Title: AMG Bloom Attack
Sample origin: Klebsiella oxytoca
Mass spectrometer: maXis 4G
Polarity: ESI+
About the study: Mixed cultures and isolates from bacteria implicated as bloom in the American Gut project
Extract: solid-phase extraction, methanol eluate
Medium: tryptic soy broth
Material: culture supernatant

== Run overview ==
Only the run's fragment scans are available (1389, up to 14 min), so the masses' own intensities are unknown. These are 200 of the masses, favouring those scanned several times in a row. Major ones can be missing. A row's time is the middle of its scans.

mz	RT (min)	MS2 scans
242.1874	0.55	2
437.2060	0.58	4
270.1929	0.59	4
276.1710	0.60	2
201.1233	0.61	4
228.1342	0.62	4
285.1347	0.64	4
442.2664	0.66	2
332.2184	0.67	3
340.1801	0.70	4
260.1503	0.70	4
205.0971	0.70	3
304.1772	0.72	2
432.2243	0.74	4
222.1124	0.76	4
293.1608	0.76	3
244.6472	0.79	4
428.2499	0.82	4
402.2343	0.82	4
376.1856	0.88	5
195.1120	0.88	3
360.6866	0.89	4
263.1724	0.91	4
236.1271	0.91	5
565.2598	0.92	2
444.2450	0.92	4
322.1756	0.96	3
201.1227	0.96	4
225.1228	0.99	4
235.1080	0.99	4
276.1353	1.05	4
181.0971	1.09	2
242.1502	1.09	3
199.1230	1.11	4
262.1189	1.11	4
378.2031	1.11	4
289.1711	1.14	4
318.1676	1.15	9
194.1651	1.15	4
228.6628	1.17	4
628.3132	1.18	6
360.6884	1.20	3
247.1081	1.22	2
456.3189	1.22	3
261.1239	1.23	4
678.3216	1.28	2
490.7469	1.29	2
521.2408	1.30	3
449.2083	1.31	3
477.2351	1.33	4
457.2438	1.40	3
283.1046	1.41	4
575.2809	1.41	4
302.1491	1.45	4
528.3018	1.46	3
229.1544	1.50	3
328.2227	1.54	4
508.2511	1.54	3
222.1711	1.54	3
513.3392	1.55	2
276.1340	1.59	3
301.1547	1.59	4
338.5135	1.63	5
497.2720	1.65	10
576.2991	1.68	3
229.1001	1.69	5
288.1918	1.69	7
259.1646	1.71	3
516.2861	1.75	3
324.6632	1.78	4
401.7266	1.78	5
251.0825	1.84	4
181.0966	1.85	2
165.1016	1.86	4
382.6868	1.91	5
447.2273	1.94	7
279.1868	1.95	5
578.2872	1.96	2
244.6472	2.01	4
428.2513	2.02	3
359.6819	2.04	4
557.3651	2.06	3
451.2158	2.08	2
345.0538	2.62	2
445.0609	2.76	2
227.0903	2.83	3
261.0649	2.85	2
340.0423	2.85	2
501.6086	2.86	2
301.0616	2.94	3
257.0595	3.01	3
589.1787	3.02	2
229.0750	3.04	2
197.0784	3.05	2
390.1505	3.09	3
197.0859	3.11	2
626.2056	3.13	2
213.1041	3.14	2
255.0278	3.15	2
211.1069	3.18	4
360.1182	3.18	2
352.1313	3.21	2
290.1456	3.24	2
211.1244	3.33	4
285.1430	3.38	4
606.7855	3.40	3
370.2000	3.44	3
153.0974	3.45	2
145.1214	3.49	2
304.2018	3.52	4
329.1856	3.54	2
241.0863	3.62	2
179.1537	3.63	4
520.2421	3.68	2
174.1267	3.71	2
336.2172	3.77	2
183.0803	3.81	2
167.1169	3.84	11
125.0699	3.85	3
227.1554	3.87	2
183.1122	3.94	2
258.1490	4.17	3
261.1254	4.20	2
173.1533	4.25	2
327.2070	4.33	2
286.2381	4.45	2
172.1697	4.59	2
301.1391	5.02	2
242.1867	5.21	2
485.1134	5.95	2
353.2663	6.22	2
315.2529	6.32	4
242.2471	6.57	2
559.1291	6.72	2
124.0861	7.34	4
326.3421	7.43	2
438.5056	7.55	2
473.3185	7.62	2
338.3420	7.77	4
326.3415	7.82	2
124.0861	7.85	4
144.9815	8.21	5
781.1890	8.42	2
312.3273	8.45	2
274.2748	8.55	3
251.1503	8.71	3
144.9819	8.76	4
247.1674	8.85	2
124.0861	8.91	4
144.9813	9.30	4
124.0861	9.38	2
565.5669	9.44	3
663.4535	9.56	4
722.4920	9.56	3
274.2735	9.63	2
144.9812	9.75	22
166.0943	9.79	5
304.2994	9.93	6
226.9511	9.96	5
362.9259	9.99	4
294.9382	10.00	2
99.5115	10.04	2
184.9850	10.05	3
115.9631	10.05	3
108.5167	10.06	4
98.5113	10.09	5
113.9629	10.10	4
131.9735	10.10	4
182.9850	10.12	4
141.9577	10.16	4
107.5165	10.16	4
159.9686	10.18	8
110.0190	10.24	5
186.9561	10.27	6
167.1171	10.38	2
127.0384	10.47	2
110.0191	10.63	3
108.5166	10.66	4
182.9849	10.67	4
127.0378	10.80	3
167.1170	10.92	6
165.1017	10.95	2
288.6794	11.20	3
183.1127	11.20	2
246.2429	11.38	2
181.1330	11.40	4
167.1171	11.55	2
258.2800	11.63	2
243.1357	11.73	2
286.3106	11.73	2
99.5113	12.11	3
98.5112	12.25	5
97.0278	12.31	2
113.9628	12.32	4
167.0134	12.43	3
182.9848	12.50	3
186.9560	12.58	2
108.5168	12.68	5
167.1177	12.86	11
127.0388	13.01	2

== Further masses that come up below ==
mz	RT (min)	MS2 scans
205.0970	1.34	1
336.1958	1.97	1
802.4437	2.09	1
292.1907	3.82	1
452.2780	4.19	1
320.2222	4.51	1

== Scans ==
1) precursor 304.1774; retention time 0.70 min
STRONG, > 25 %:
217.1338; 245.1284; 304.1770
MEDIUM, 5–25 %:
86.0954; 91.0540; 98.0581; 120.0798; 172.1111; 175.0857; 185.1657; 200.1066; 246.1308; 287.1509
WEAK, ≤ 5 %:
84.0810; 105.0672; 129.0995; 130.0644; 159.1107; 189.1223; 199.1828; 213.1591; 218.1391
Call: [M+H]+ of C15H21N5O2; probably N=C(N)NCCCC1NC(=O)C(Cc2ccccc2)NC1=O or a near isomer. Class: Carboxylic acids and derivatives.
Peaks:
  84.0810 C5H10N+
  86.0954 C5H12N+
  91.0540 C7H7+
  105.0672 C3H9N2O2+
  120.0798 C8H10N+
  130.0644 C9H8N+
  172.1111 C12H14N+
  175.0857 C10H11N2O+
  200.1066 C13H14NO+
  217.1338 C13H17N2O+ (loss of C2H5N3O)
  245.1284 C14H17N2O2+ (loss of CH5N3)
  287.1509 C15H19N4O2+ (loss of NH3)
  304.1770 precursor

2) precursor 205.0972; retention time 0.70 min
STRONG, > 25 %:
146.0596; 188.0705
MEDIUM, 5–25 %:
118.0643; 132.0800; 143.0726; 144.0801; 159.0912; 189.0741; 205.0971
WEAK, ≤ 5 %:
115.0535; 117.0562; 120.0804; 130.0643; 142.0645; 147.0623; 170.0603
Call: Neutral formula C11H12N2O2 ([M+H]+); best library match Tryptophan, SMILES NC(Cc1c[nH]c2ccccc12)C(=O)O. The spectrum does not separate it from O=C(O)CNCc1c[nH]c2ccccc12.
Peaks:
  115.0535 C9H7+ (loss of C2H6N2O2)
  118.0643 C8H8N+ (loss of C3H5NO2)
  130.0643 C9H8N+ (loss of C2H5NO2)
  132.0800 C9H10N+ (loss of C2H3NO2)
  142.0645 C10H8N+ (loss of CH5NO2)
  144.0801 C10H10N+ (loss of CH3NO2)
  146.0596 C9H8NO+ (loss of C2H5NO)
  159.0912 C10H11N2+ (loss of CH2O2)
  170.0603 C11H8NO+ (loss of H2O + NH3)
  188.0705 C11H10NO2+ (loss of NH3)
  205.0971 precursor

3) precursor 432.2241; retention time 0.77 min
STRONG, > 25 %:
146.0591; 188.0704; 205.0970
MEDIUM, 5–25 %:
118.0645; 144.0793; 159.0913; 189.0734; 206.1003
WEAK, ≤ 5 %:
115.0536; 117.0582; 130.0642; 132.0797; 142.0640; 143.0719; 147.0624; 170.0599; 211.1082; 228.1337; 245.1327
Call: [M+H]+ of C21H29N5O5; a weak lead is CC(C)CC(NC(=O)C(N)CC(N)=O)C(=O)NC(Cc1c[nH]c2ccccc12)C(=O)O or something close to it.
Possible structures for C21H29N5O5 [M+H]+ (probability):
  CC(C)CC(NC(=O)C(N)CC(N)=O)C(=O)NC(Cc1c[nH]c2ccccc12)C(=O)O, p=0.23
  CCC(C)C(NC(=O)C(N)CC(N)=O)C(=O)NC(Cc1c[nH]c2ccccc12)C(=O)O, p=0.07
  not listed, p=0.70
Peaks:
  118.0645 C8H8N+
  132.0797 C9H10N+
  144.0793 C10H10N+
  146.0591 C9H8NO+
  159.0913 C10H11N2+
  170.0599 C11H8NO+
  188.0704 C11H10NO2+
  205.0970 C11H13N2O2+
  211.1082 C10H15N2O3+

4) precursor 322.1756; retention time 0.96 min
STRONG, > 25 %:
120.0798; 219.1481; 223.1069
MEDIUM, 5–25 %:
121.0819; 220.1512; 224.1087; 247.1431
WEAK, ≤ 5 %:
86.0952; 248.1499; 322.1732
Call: [M+H]+ of C16H23N3O4; probably Val-Phe-Gly, CC(C)C(N)C(=O)NC(Cc1ccccc1)C(=O)NCC(=O)O or a near isomer. Class: Polypeptides.
Peaks:
  120.0798 C8H10N+
  219.1481 C13H19N2O+
  223.1069 C11H15N2O3+ (loss of C5H9NO)
  247.1431 C14H19N2O2+ (loss of C2H5NO2)
  322.1732 precursor

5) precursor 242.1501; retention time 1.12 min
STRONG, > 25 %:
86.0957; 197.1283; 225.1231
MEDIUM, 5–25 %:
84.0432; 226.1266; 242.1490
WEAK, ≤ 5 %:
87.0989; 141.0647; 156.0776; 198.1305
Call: [M+H]+ of C11H19N3O3; a weak lead is CC(C)CC1NC(=O)C(CCC(N)=O)NC1=O or something close to it. Class: Carboxylic acids and derivatives.
Peaks:
  84.0432 C4H6NO+
  86.0957 C5H12N+
  197.1283 C10H17N2O2+ (loss of CH3NO)
  225.1231 C11H17N2O3+ (loss of NH3)
  242.1490 precursor

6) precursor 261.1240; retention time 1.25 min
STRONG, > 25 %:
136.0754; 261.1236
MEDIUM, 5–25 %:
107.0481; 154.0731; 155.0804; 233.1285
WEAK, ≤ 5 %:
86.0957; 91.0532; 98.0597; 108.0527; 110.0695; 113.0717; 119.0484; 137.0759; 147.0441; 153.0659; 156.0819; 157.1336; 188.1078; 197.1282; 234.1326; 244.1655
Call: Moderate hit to cyclo(tyrosyl-prolyl), O=C1C(Cc2ccc(O)cc2)N=C(O)C2CCCN12; C14H16N2O3 as [M+H]+. The formula is firmer than the structure.
Peaks:
  91.0532 C7H7+
  98.0597 C5H8NO+
  107.0481 C7H7O+
  113.0717 C5H9N2O+
  119.0484 C8H7O+
  136.0754 C8H10NO+
  147.0441 C9H7O2+
  153.0659 C7H9N2O2+
  155.0804 C7H11N2O2+
  188.1078 C12H14NO+ (loss of C2H3NO2)
  233.1285 C13H17N2O2+ (loss of CO)
  261.1236 precursor

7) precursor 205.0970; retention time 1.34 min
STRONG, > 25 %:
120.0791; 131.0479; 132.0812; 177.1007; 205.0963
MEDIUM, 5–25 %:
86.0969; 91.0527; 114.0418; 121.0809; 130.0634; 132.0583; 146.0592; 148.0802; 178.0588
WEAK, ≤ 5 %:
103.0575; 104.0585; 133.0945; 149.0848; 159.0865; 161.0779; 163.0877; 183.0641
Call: [M+H]+ of C11H12N2O2; a weak lead is O=C1CNC(=O)C(Cc2ccccc2)N1 or something close to it.
Peaks:
  91.0527 C7H7+
  120.0791 C8H10N+ (loss of C3H3NO2)
  130.0634 C9H8N+ (loss of C2H5NO2)
  131.0479 C9H7O+ (loss of C2H6N2O)
  132.0812 C9H10N+ (loss of C2H3NO2)
  146.0592 C9H8NO+ (loss of C2H5NO)
  163.0877 C9H11N2O+ (loss of C2H2O)
  177.1007 C10H13N2O+ (loss of CO)
  205.0963 precursor

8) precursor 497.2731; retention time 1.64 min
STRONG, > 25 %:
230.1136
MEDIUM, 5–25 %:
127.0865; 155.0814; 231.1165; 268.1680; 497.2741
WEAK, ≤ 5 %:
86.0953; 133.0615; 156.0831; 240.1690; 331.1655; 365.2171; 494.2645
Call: [M+H]+ of C22H36N6O7; a weak lead is CCC(C)C(NC(=O)C1CCCN1C(=O)CN)C(=O)N1CCCC1C(=O)NC(CC(N)=O)C(=O)O or something close to it. Class: Polypeptides.
Peaks:
  127.0865 C6H11N2O+
  155.0814 C7H11N2O2+
  230.1136 C9H16N3O4+
  240.1690 C12H22N3O2+
  268.1680 C18H22NO+
  497.2741 precursor

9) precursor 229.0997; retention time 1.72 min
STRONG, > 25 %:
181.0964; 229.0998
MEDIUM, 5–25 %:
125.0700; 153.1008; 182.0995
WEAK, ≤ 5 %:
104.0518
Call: [M+H]+ of C10H16N2O2S; a weak lead is cyclo(methionylpropyl), CSCCC1NC(=O)C2CCCN2C1=O or something close to it.
Peaks:
  125.0700 C6H9N2O+
  153.1008 C8H13N2O+ (loss of C2H4OS)
  181.0964 C9H13N2O2+ (loss of CH4S)
  229.0998 precursor

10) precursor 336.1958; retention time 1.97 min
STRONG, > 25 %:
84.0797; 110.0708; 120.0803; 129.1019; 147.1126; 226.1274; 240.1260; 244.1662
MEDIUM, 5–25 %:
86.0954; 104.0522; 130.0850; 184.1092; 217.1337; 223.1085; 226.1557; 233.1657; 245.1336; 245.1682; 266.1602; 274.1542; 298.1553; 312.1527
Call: [M+H]+ of C17H25N3O4; a weak lead is Leu-Phe-Gly, CC(C)CC(N)C(=O)NC(Cc1ccccc1)C(=O)NCC(=O)O or something close to it. This scan alone may not settle the call.
Possible structures for C17H25N3O4 [M+H]+ (probability):
  Leu-Phe-Gly, CC(C)CC(N)C(=O)NC(Cc1ccccc1)C(=O)NCC(=O)O, p=0.31
  Ile-Phe-Gly, CCC(C)C(N)C(=O)NC(Cc1ccccc1)C(=O)NCC(=O)O, p=0.05
  not listed, p=0.64
Peaks:
  84.0797 C5H10N+
  86.0954 C5H12N+
  110.0708 C5H8N3+
  120.0803 C8H10N+
  129.1019 C6H13N2O+
  130.0850 C6H12NO2+
  147.1126 C6H15N2O2+
  217.1337 C13H17N2O+
  223.1085 C11H15N2O3+
  233.1657 C14H21N2O+
  244.1662 C11H22N3O3+ (loss of C6H4O)
  274.1542 C15H20N3O2+ (loss of C2H6O2)

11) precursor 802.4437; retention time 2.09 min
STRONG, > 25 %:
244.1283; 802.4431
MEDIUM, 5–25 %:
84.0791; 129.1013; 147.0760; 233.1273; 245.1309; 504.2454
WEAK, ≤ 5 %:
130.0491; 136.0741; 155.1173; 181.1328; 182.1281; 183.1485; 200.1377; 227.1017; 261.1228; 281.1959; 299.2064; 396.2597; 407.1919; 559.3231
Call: [M+H]+ of C38H59N9O10; a weak lead is CC(NC(=O)C(N)CCCCN)C(=O)NC(C(=O)N1CCCC1C(=O)NC(Cc1ccc(O)cc1)C(=O)N1CCCC1C(=O)NC(CCC(N)=O)C(=O)O)C(C)C or something close to it. Class: Carboxylic acids and derivatives.
Peaks:
  84.0791 C5H10N+
  129.1013 C6H13N2O+
  130.0491 C5H8NO3+
  147.0760 C5H11N2O3+
  155.1173 C8H15N2O+
  181.1328 C10H17N2O+
  182.1281 C9H16N3O+
  183.1485 C10H19N2O+
  299.2064 C14H27N4O3+
  802.4431 precursor

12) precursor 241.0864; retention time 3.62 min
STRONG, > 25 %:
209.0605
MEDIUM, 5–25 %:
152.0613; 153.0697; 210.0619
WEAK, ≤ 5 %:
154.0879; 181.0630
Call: Level 3: C15H12O3 | [M+H]+ | Methyl 2-benzoylbenzoate or isomer | COC(=O)c1ccccc1C(=O)c1ccccc1.
Peaks:
  153.0697 C12H9+ (loss of C3H4O3)
  181.0630 C13H9O+ (loss of C2H4O2)
  209.0605 C14H9O2+ (loss of CH4O)

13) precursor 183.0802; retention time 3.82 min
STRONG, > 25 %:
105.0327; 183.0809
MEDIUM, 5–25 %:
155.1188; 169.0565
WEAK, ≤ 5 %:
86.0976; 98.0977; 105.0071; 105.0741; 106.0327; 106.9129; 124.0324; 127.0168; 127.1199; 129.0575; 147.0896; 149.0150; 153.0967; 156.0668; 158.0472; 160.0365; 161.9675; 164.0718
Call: [M+H]+ of C13H10O; best candidate, uncertain: Benzophenone, O=C(c1ccccc1)c1ccccc1.
Possible structures for C13H10O [M+H]+ (probability):
  Benzophenone, O=C(c1ccccc1)c1ccccc1, p=0.57
  2-(3-phenylpropa-1,2-dienyl)furan, C(=Cc1ccccc1)=Cc1ccco1, p=0.03
  not listed, p=0.40
Peaks:
  105.0327 C7H5O+ (loss of C6H6)
  183.0809 precursor

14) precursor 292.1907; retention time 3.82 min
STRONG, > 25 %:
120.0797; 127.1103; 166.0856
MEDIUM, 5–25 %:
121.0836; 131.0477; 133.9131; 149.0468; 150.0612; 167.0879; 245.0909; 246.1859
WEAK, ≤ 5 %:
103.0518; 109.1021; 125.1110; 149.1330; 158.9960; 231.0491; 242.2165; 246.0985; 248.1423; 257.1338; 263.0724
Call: [M+H]+ of C17H25NO3. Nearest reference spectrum Phe-C8:0, CCCCCCCC(=O)NC(Cc1ccccc1)C(=O)O; the fit is partial, so an isomer is as likely.
Peaks:
  109.1021 C8H13+
  120.0797 C8H10N+
  127.1103 C8H15O+
  131.0477 C9H7O+
  166.0856 C9H12NO2+
  246.1859 C16H24NO+ (loss of CH2O2)

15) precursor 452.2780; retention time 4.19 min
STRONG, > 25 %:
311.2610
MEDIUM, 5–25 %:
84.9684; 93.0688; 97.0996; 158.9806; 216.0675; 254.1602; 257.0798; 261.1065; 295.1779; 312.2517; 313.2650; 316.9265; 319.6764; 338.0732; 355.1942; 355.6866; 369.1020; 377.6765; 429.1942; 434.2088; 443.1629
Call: lysophosphatidylethanolamine; LPE 16:1; C21H42NO7P; [M+H]+.
Peaks:
  93.0688 C7H9+
  97.0996 C7H13+
  257.0798 C8H18O7P+
  261.1065 C8H22O7P+
  312.2517 C18H34NO3+

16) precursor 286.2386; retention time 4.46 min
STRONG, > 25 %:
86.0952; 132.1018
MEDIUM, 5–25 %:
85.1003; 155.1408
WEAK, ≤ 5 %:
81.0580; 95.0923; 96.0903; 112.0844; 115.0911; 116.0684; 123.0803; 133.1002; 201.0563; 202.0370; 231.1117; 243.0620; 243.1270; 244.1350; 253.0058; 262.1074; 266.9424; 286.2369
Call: [M+H]+ of C16H31NO3; a weak lead is 2-(decanoylamino)hexanoic acid, CCCCCCCCCC(=O)NC(CCCC)C(=O)O or something close to it.
Peaks:
  85.1003 C6H13+
  86.0952 C5H12N+
  132.1018 C6H14NO2+
  133.1002 C10H13+
  286.2369 precursor

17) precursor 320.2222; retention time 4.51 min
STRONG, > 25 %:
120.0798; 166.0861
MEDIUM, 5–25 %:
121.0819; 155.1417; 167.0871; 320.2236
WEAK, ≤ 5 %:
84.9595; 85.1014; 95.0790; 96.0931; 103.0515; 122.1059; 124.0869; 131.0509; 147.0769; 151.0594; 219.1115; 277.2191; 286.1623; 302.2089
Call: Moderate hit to Phe-C10:0, CCCCCCCCCC(=O)NC(Cc1ccccc1)C(=O)O; C19H29NO3 as [M+H]+. The formula is firmer than the structure.
Peaks:
  85.1014 C6H13+
  120.0798 C8H10N+
  155.1417 C10H19O+
  166.0861 C9H12NO2+
  302.2089 C19H28NO2+ (loss of H2O)
  320.2236 precursor

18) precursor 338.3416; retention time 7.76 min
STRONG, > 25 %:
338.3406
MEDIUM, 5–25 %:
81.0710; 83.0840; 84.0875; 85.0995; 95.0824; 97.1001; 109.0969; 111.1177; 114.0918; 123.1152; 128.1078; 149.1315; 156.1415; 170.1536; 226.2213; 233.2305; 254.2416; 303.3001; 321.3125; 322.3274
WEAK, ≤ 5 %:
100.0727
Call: Likely the lipid FA 22:1 amide (C22H43NO, [M+H]+).
Peaks:
  81.0710 C6H9+
  83.0840 C6H11+
  85.0995 C6H13+
  97.1001 C7H13+
  111.1177 C8H15+
  114.0918 C6H12NO+
  123.1152 C9H15+
  128.1078 C7H14NO+
  149.1315 C11H17+
  170.1536 C10H20NO+
  321.3125 C22H41O+ (loss of NH3)
  338.3406 precursor

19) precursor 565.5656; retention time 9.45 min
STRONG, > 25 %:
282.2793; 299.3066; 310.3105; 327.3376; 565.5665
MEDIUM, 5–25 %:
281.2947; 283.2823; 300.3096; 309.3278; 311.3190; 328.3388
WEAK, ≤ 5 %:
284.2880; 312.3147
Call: [M+H]+ of C36H72N2O2; probably N-[2-(hexadecanoylamino)ethyl]octadecanamide, CCCCCCCCCCCCCCCCCC(=O)NCCNC(=O)CCCCCCCCCCCCCCC or a near isomer.
Peaks:
  281.2947 C18H37N2+
  282.2793 C18H36NO+
  299.3066 C18H39N2O+
  309.3278 C20H41N2+
  310.3105 C20H40NO+
  327.3376 C20H43N2O+
  565.5665 precursor

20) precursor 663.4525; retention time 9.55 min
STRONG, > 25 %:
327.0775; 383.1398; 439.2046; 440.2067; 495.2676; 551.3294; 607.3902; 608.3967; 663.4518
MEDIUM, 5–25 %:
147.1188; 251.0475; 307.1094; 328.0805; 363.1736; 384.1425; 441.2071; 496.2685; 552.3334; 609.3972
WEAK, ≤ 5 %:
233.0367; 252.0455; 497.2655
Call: Tris(2,4-di-tert-butylphenyl)phosphate, C42H63O4P, [M+H]+, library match (level 2). SMILES C(C)(C)(C)c1cc(C(C)(C)C)ccc1OP(=O)(Oc1ccc(C(C)(C)C)cc1C(C)(C)C)Oc1ccc(C(C)(C)C)cc1C(C)(C)C.
Peaks:
  383.1398 C22H24O4P+
  439.2046 C26H32O4P+
  495.2676 C30H40O4P+
  551.3294 C34H48O4P+
  607.3902 C38H56O4P+ (loss of C4H8)
  663.4518 precursor

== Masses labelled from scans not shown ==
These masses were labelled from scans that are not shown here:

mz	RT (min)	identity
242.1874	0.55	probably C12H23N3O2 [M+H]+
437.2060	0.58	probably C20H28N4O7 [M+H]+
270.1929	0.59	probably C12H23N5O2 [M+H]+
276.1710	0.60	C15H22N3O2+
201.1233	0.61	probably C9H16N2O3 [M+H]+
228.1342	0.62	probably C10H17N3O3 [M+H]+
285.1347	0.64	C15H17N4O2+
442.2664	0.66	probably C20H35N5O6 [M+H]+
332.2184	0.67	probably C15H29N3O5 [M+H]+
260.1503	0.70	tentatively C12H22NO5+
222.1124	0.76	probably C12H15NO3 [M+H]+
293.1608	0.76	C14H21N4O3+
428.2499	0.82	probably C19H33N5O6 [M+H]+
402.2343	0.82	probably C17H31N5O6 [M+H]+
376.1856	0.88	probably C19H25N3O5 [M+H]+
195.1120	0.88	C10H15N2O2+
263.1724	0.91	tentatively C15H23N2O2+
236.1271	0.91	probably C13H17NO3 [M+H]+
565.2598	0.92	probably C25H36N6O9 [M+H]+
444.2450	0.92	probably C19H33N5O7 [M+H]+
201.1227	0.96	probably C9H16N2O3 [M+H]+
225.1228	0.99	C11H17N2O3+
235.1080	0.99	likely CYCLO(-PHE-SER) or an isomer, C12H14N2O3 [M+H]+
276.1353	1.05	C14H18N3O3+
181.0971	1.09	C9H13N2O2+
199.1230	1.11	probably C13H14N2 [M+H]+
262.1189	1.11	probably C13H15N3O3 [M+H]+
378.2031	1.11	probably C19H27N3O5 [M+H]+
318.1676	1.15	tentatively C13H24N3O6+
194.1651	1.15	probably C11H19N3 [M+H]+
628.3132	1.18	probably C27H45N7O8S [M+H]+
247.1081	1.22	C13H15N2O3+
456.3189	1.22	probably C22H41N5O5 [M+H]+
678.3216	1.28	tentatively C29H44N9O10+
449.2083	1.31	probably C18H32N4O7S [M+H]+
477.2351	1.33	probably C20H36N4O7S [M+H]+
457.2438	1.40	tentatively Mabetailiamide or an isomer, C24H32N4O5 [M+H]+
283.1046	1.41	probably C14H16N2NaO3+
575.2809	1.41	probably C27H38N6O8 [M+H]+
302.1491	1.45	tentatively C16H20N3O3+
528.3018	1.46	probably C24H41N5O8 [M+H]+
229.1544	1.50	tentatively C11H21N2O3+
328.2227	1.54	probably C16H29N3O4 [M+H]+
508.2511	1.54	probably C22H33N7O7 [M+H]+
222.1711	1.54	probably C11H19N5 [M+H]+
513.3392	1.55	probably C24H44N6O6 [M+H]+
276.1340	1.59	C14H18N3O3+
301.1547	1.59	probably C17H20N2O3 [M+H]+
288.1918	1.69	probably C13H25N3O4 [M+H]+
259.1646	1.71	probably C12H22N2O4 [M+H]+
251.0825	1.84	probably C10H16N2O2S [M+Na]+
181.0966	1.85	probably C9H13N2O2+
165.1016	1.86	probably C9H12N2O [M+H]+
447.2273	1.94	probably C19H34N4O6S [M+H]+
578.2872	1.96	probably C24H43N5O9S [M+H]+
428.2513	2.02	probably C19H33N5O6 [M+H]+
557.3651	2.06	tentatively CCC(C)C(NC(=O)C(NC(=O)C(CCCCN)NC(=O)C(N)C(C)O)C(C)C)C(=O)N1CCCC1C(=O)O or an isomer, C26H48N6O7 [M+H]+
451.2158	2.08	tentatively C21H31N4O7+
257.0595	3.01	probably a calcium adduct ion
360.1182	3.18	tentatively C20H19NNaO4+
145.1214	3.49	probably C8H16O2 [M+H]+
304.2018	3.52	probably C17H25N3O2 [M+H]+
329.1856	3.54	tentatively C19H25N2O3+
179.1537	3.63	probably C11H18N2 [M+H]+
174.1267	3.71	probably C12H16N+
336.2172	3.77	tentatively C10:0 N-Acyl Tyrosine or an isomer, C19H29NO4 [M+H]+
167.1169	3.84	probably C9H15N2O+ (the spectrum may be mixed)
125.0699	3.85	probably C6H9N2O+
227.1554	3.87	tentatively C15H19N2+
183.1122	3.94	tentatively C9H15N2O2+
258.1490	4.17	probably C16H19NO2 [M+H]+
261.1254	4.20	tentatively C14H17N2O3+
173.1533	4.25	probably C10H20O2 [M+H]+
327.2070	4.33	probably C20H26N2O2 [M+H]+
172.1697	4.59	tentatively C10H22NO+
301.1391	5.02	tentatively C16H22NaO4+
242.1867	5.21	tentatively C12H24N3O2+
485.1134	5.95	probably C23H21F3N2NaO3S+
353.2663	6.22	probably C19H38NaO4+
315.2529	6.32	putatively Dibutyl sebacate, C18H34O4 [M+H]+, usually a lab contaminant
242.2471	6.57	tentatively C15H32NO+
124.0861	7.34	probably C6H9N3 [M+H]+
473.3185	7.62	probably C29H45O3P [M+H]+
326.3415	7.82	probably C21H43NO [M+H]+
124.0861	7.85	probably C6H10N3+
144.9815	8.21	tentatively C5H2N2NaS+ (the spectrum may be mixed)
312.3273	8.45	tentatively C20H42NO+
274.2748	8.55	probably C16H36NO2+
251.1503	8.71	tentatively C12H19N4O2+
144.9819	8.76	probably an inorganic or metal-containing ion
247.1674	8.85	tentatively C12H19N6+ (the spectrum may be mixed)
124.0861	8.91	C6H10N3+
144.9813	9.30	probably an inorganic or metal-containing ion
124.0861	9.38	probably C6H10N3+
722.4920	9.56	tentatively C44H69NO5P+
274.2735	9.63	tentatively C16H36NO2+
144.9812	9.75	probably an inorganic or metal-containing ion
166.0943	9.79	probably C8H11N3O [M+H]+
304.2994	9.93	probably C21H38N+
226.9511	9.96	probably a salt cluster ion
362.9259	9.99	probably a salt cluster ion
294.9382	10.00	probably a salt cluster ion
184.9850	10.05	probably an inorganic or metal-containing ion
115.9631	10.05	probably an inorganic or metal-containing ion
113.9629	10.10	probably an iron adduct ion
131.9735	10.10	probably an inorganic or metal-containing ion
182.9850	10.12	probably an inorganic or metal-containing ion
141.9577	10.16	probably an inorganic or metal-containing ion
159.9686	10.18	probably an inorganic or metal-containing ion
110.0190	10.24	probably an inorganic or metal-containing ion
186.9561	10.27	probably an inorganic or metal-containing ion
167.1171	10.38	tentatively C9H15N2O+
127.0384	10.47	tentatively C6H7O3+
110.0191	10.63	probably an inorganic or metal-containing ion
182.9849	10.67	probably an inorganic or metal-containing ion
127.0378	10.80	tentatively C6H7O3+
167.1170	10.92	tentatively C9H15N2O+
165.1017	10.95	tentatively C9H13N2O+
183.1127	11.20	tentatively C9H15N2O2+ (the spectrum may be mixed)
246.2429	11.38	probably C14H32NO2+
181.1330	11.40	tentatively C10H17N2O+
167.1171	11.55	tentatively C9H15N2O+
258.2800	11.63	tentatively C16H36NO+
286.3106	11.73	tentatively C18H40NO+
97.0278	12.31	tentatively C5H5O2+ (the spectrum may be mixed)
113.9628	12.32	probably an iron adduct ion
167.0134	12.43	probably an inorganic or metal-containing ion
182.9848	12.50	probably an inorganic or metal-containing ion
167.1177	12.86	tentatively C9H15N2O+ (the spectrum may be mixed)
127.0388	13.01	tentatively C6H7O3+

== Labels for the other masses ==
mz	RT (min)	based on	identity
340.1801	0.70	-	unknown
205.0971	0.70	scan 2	putatively Tryptophan or an isomer, C11H12N2O2 [M+H]+
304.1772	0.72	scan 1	likely N=C(N)NCCCC1NC(=O)C(Cc2ccccc2)NC1=O or an isomer, C15H21N5O2 [M+H]+
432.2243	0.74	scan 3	tentatively CC(C)CC(NC(=O)C(N)CC(N)=O)C(=O)NC(Cc1c[nH]c2ccccc12)C(=O)O or an isomer, C21H29N5O5 [M+H]+
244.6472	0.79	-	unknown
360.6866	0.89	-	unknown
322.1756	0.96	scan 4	likely Val-Phe-Gly or an isomer, C16H23N3O4 [M+H]+
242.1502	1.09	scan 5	tentatively CC(C)CC1NC(=O)C(CCC(N)=O)NC1=O or an isomer, C11H19N3O3 [M+H]+
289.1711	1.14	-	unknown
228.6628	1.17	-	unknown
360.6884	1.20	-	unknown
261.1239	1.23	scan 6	tentatively cyclo(tyrosyl-prolyl) or an isomer, C14H16N2O3 [M+H]+
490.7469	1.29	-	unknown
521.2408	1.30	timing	probably [2M+H]+ of the molecule that gives 261.1239 (tentatively cyclo(tyrosyl-prolyl) or an isomer)
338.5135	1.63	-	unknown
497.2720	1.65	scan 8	tentatively CCC(C)C(NC(=O)C1CCCN1C(=O)CN)C(=O)N1CCCC1C(=O)NC(CC(N)=O)C(=O)O or an isomer, C22H36N6O7 [M+H]+
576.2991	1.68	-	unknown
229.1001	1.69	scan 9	tentatively cyclo(methionylpropyl) or an isomer, C10H16N2O2S [M+H]+
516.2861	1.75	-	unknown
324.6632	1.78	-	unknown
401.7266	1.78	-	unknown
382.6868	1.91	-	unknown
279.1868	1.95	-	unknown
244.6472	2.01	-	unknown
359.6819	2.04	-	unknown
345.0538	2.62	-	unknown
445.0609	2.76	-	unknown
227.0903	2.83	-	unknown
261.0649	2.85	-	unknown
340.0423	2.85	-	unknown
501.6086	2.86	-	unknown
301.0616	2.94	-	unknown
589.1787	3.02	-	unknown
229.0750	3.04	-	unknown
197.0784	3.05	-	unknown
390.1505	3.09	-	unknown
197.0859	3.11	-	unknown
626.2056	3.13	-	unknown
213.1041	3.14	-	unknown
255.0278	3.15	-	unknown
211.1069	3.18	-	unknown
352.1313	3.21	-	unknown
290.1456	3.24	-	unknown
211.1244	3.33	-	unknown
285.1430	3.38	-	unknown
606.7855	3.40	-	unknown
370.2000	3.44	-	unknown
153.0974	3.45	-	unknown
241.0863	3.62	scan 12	tentatively Methyl 2-benzoylbenzoate or an isomer, C15H12O3 [M+H]+, usually a lab contaminant
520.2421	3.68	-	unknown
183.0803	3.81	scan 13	tentatively Benzophenone, C13H10O [M+H]+, usually a lab contaminant
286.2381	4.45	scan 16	tentatively 2-(decanoylamino)hexanoic acid or an isomer, C16H31NO3 [M+H]+
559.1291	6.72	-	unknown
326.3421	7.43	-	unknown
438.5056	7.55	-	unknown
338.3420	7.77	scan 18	likely FA 22:1 amide, C22H43NO [M+H]+, usually a lab contaminant
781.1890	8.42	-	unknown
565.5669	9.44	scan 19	likely N-[2-(hexadecanoylamino)ethyl]octadecanamide or an isomer, C36H72N2O2 [M+H]+, usually a lab contaminant
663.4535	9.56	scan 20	putatively Tris(2,4-di-tert-butylphenyl)phosphate, C42H63O4P [M+H]+, usually a lab contaminant
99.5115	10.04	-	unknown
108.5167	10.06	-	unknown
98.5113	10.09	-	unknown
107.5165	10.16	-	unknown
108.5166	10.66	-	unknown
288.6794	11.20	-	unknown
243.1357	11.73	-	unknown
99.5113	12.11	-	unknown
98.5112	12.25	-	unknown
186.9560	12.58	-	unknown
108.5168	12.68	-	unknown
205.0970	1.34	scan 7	tentatively O=C1CNC(=O)C(Cc2ccccc2)N1 or an isomer, C11H12N2O2 [M+H]+
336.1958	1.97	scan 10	tentatively Leu-Phe-Gly or an isomer, C17H25N3O4 [M+H]+
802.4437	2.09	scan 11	tentatively CC(NC(=O)C(N)CCCCN)C(=O)NC(C(=O)N1CCCC1C(=O)NC(Cc1ccc(O)cc1)C(=O)N1CCCC1C(=O)NC(CCC(N)=O)C(=O)O)C(C)C or an isomer, C38H59N9O10 [M+H]+
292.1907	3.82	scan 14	tentatively Phe-C8:0 or an isomer, C17H25NO3 [M+H]+
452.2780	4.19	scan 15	LPE 16:1, C21H42NO7P [M+H]+
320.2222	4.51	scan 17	tentatively Phe-C10:0 or an isomer, C19H29NO3 [M+H]+

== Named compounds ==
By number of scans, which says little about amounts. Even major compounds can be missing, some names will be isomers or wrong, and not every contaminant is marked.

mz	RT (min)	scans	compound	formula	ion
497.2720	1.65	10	tentatively CCC(C)C(NC(=O)C1CCCN1C(=O)CN)C(=O)N1CCCC1C(=O)NC(CC(N)=O)C(=O)O or an isomer	C22H36N6O7	[M+H]+
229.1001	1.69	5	tentatively cyclo(methionylpropyl) or an isomer	C10H16N2O2S	[M+H]+
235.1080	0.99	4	likely CYCLO(-PHE-SER) or an isomer	C12H14N2O3	[M+H]+
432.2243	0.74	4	tentatively CC(C)CC(NC(=O)C(N)CC(N)=O)C(=O)NC(Cc1c[nH]c2ccccc12)C(=O)O or an isomer	C21H29N5O5	[M+H]+
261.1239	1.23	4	tentatively cyclo(tyrosyl-prolyl) or an isomer	C14H16N2O3	[M+H]+
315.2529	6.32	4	putatively Dibutyl sebacate, usually a lab contaminant	C18H34O4	[M+H]+
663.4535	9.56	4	putatively Tris(2,4-di-tert-butylphenyl)phosphate, usually a lab contaminant	C42H63O4P	[M+H]+
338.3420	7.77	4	likely FA 22:1 amide, usually a lab contaminant	C22H43NO	[M+H]+
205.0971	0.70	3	putatively Tryptophan or an isomer	C11H12N2O2	[M+H]+
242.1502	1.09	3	tentatively CC(C)CC1NC(=O)C(CCC(N)=O)NC1=O or an isomer	C11H19N3O3	[M+H]+
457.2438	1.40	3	tentatively Mabetailiamide or an isomer	C24H32N4O5	[M+H]+
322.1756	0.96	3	likely Val-Phe-Gly or an isomer	C16H23N3O4	[M+H]+
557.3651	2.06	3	tentatively CCC(C)C(NC(=O)C(NC(=O)C(CCCCN)NC(=O)C(N)C(C)O)C(C)C)C(=O)N1CCCC1C(=O)O or an isomer	C26H48N6O7	[M+H]+
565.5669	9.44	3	likely N-[2-(hexadecanoylamino)ethyl]octadecanamide or an isomer, usually a lab contaminant	C36H72N2O2	[M+H]+
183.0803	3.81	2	tentatively Benzophenone, usually a lab contaminant	C13H10O	[M+H]+
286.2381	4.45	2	tentatively 2-(decanoylamino)hexanoic acid or an isomer	C16H31NO3	[M+H]+
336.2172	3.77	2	tentatively C10:0 N-Acyl Tyrosine or an isomer	C19H29NO4	[M+H]+
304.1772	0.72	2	likely N=C(N)NCCCC1NC(=O)C(Cc2ccccc2)NC1=O or an isomer	C15H21N5O2	[M+H]+
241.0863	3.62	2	tentatively Methyl 2-benzoylbenzoate or an isomer, usually a lab contaminant	C15H12O3	[M+H]+
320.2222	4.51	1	tentatively Phe-C10:0 or an isomer	C19H29NO3	[M+H]+
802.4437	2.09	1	tentatively CC(NC(=O)C(N)CCCCN)C(=O)NC(C(=O)N1CCCC1C(=O)NC(Cc1ccc(O)cc1)C(=O)N1CCCC1C(=O)NC(CCC(N)=O)C(=O)O)C(C)C or an isomer	C38H59N9O10	[M+H]+
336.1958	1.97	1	tentatively Leu-Phe-Gly or an isomer	C17H25N3O4	[M+H]+
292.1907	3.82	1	tentatively Phe-C8:0 or an isomer	C17H25NO3	[M+H]+
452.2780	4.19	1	LPE 16:1	C21H42NO7P	[M+H]+
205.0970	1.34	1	tentatively O=C1CNC(=O)C(Cc2ccccc2)N1 or an isomer	C11H12N2O2	[M+H]+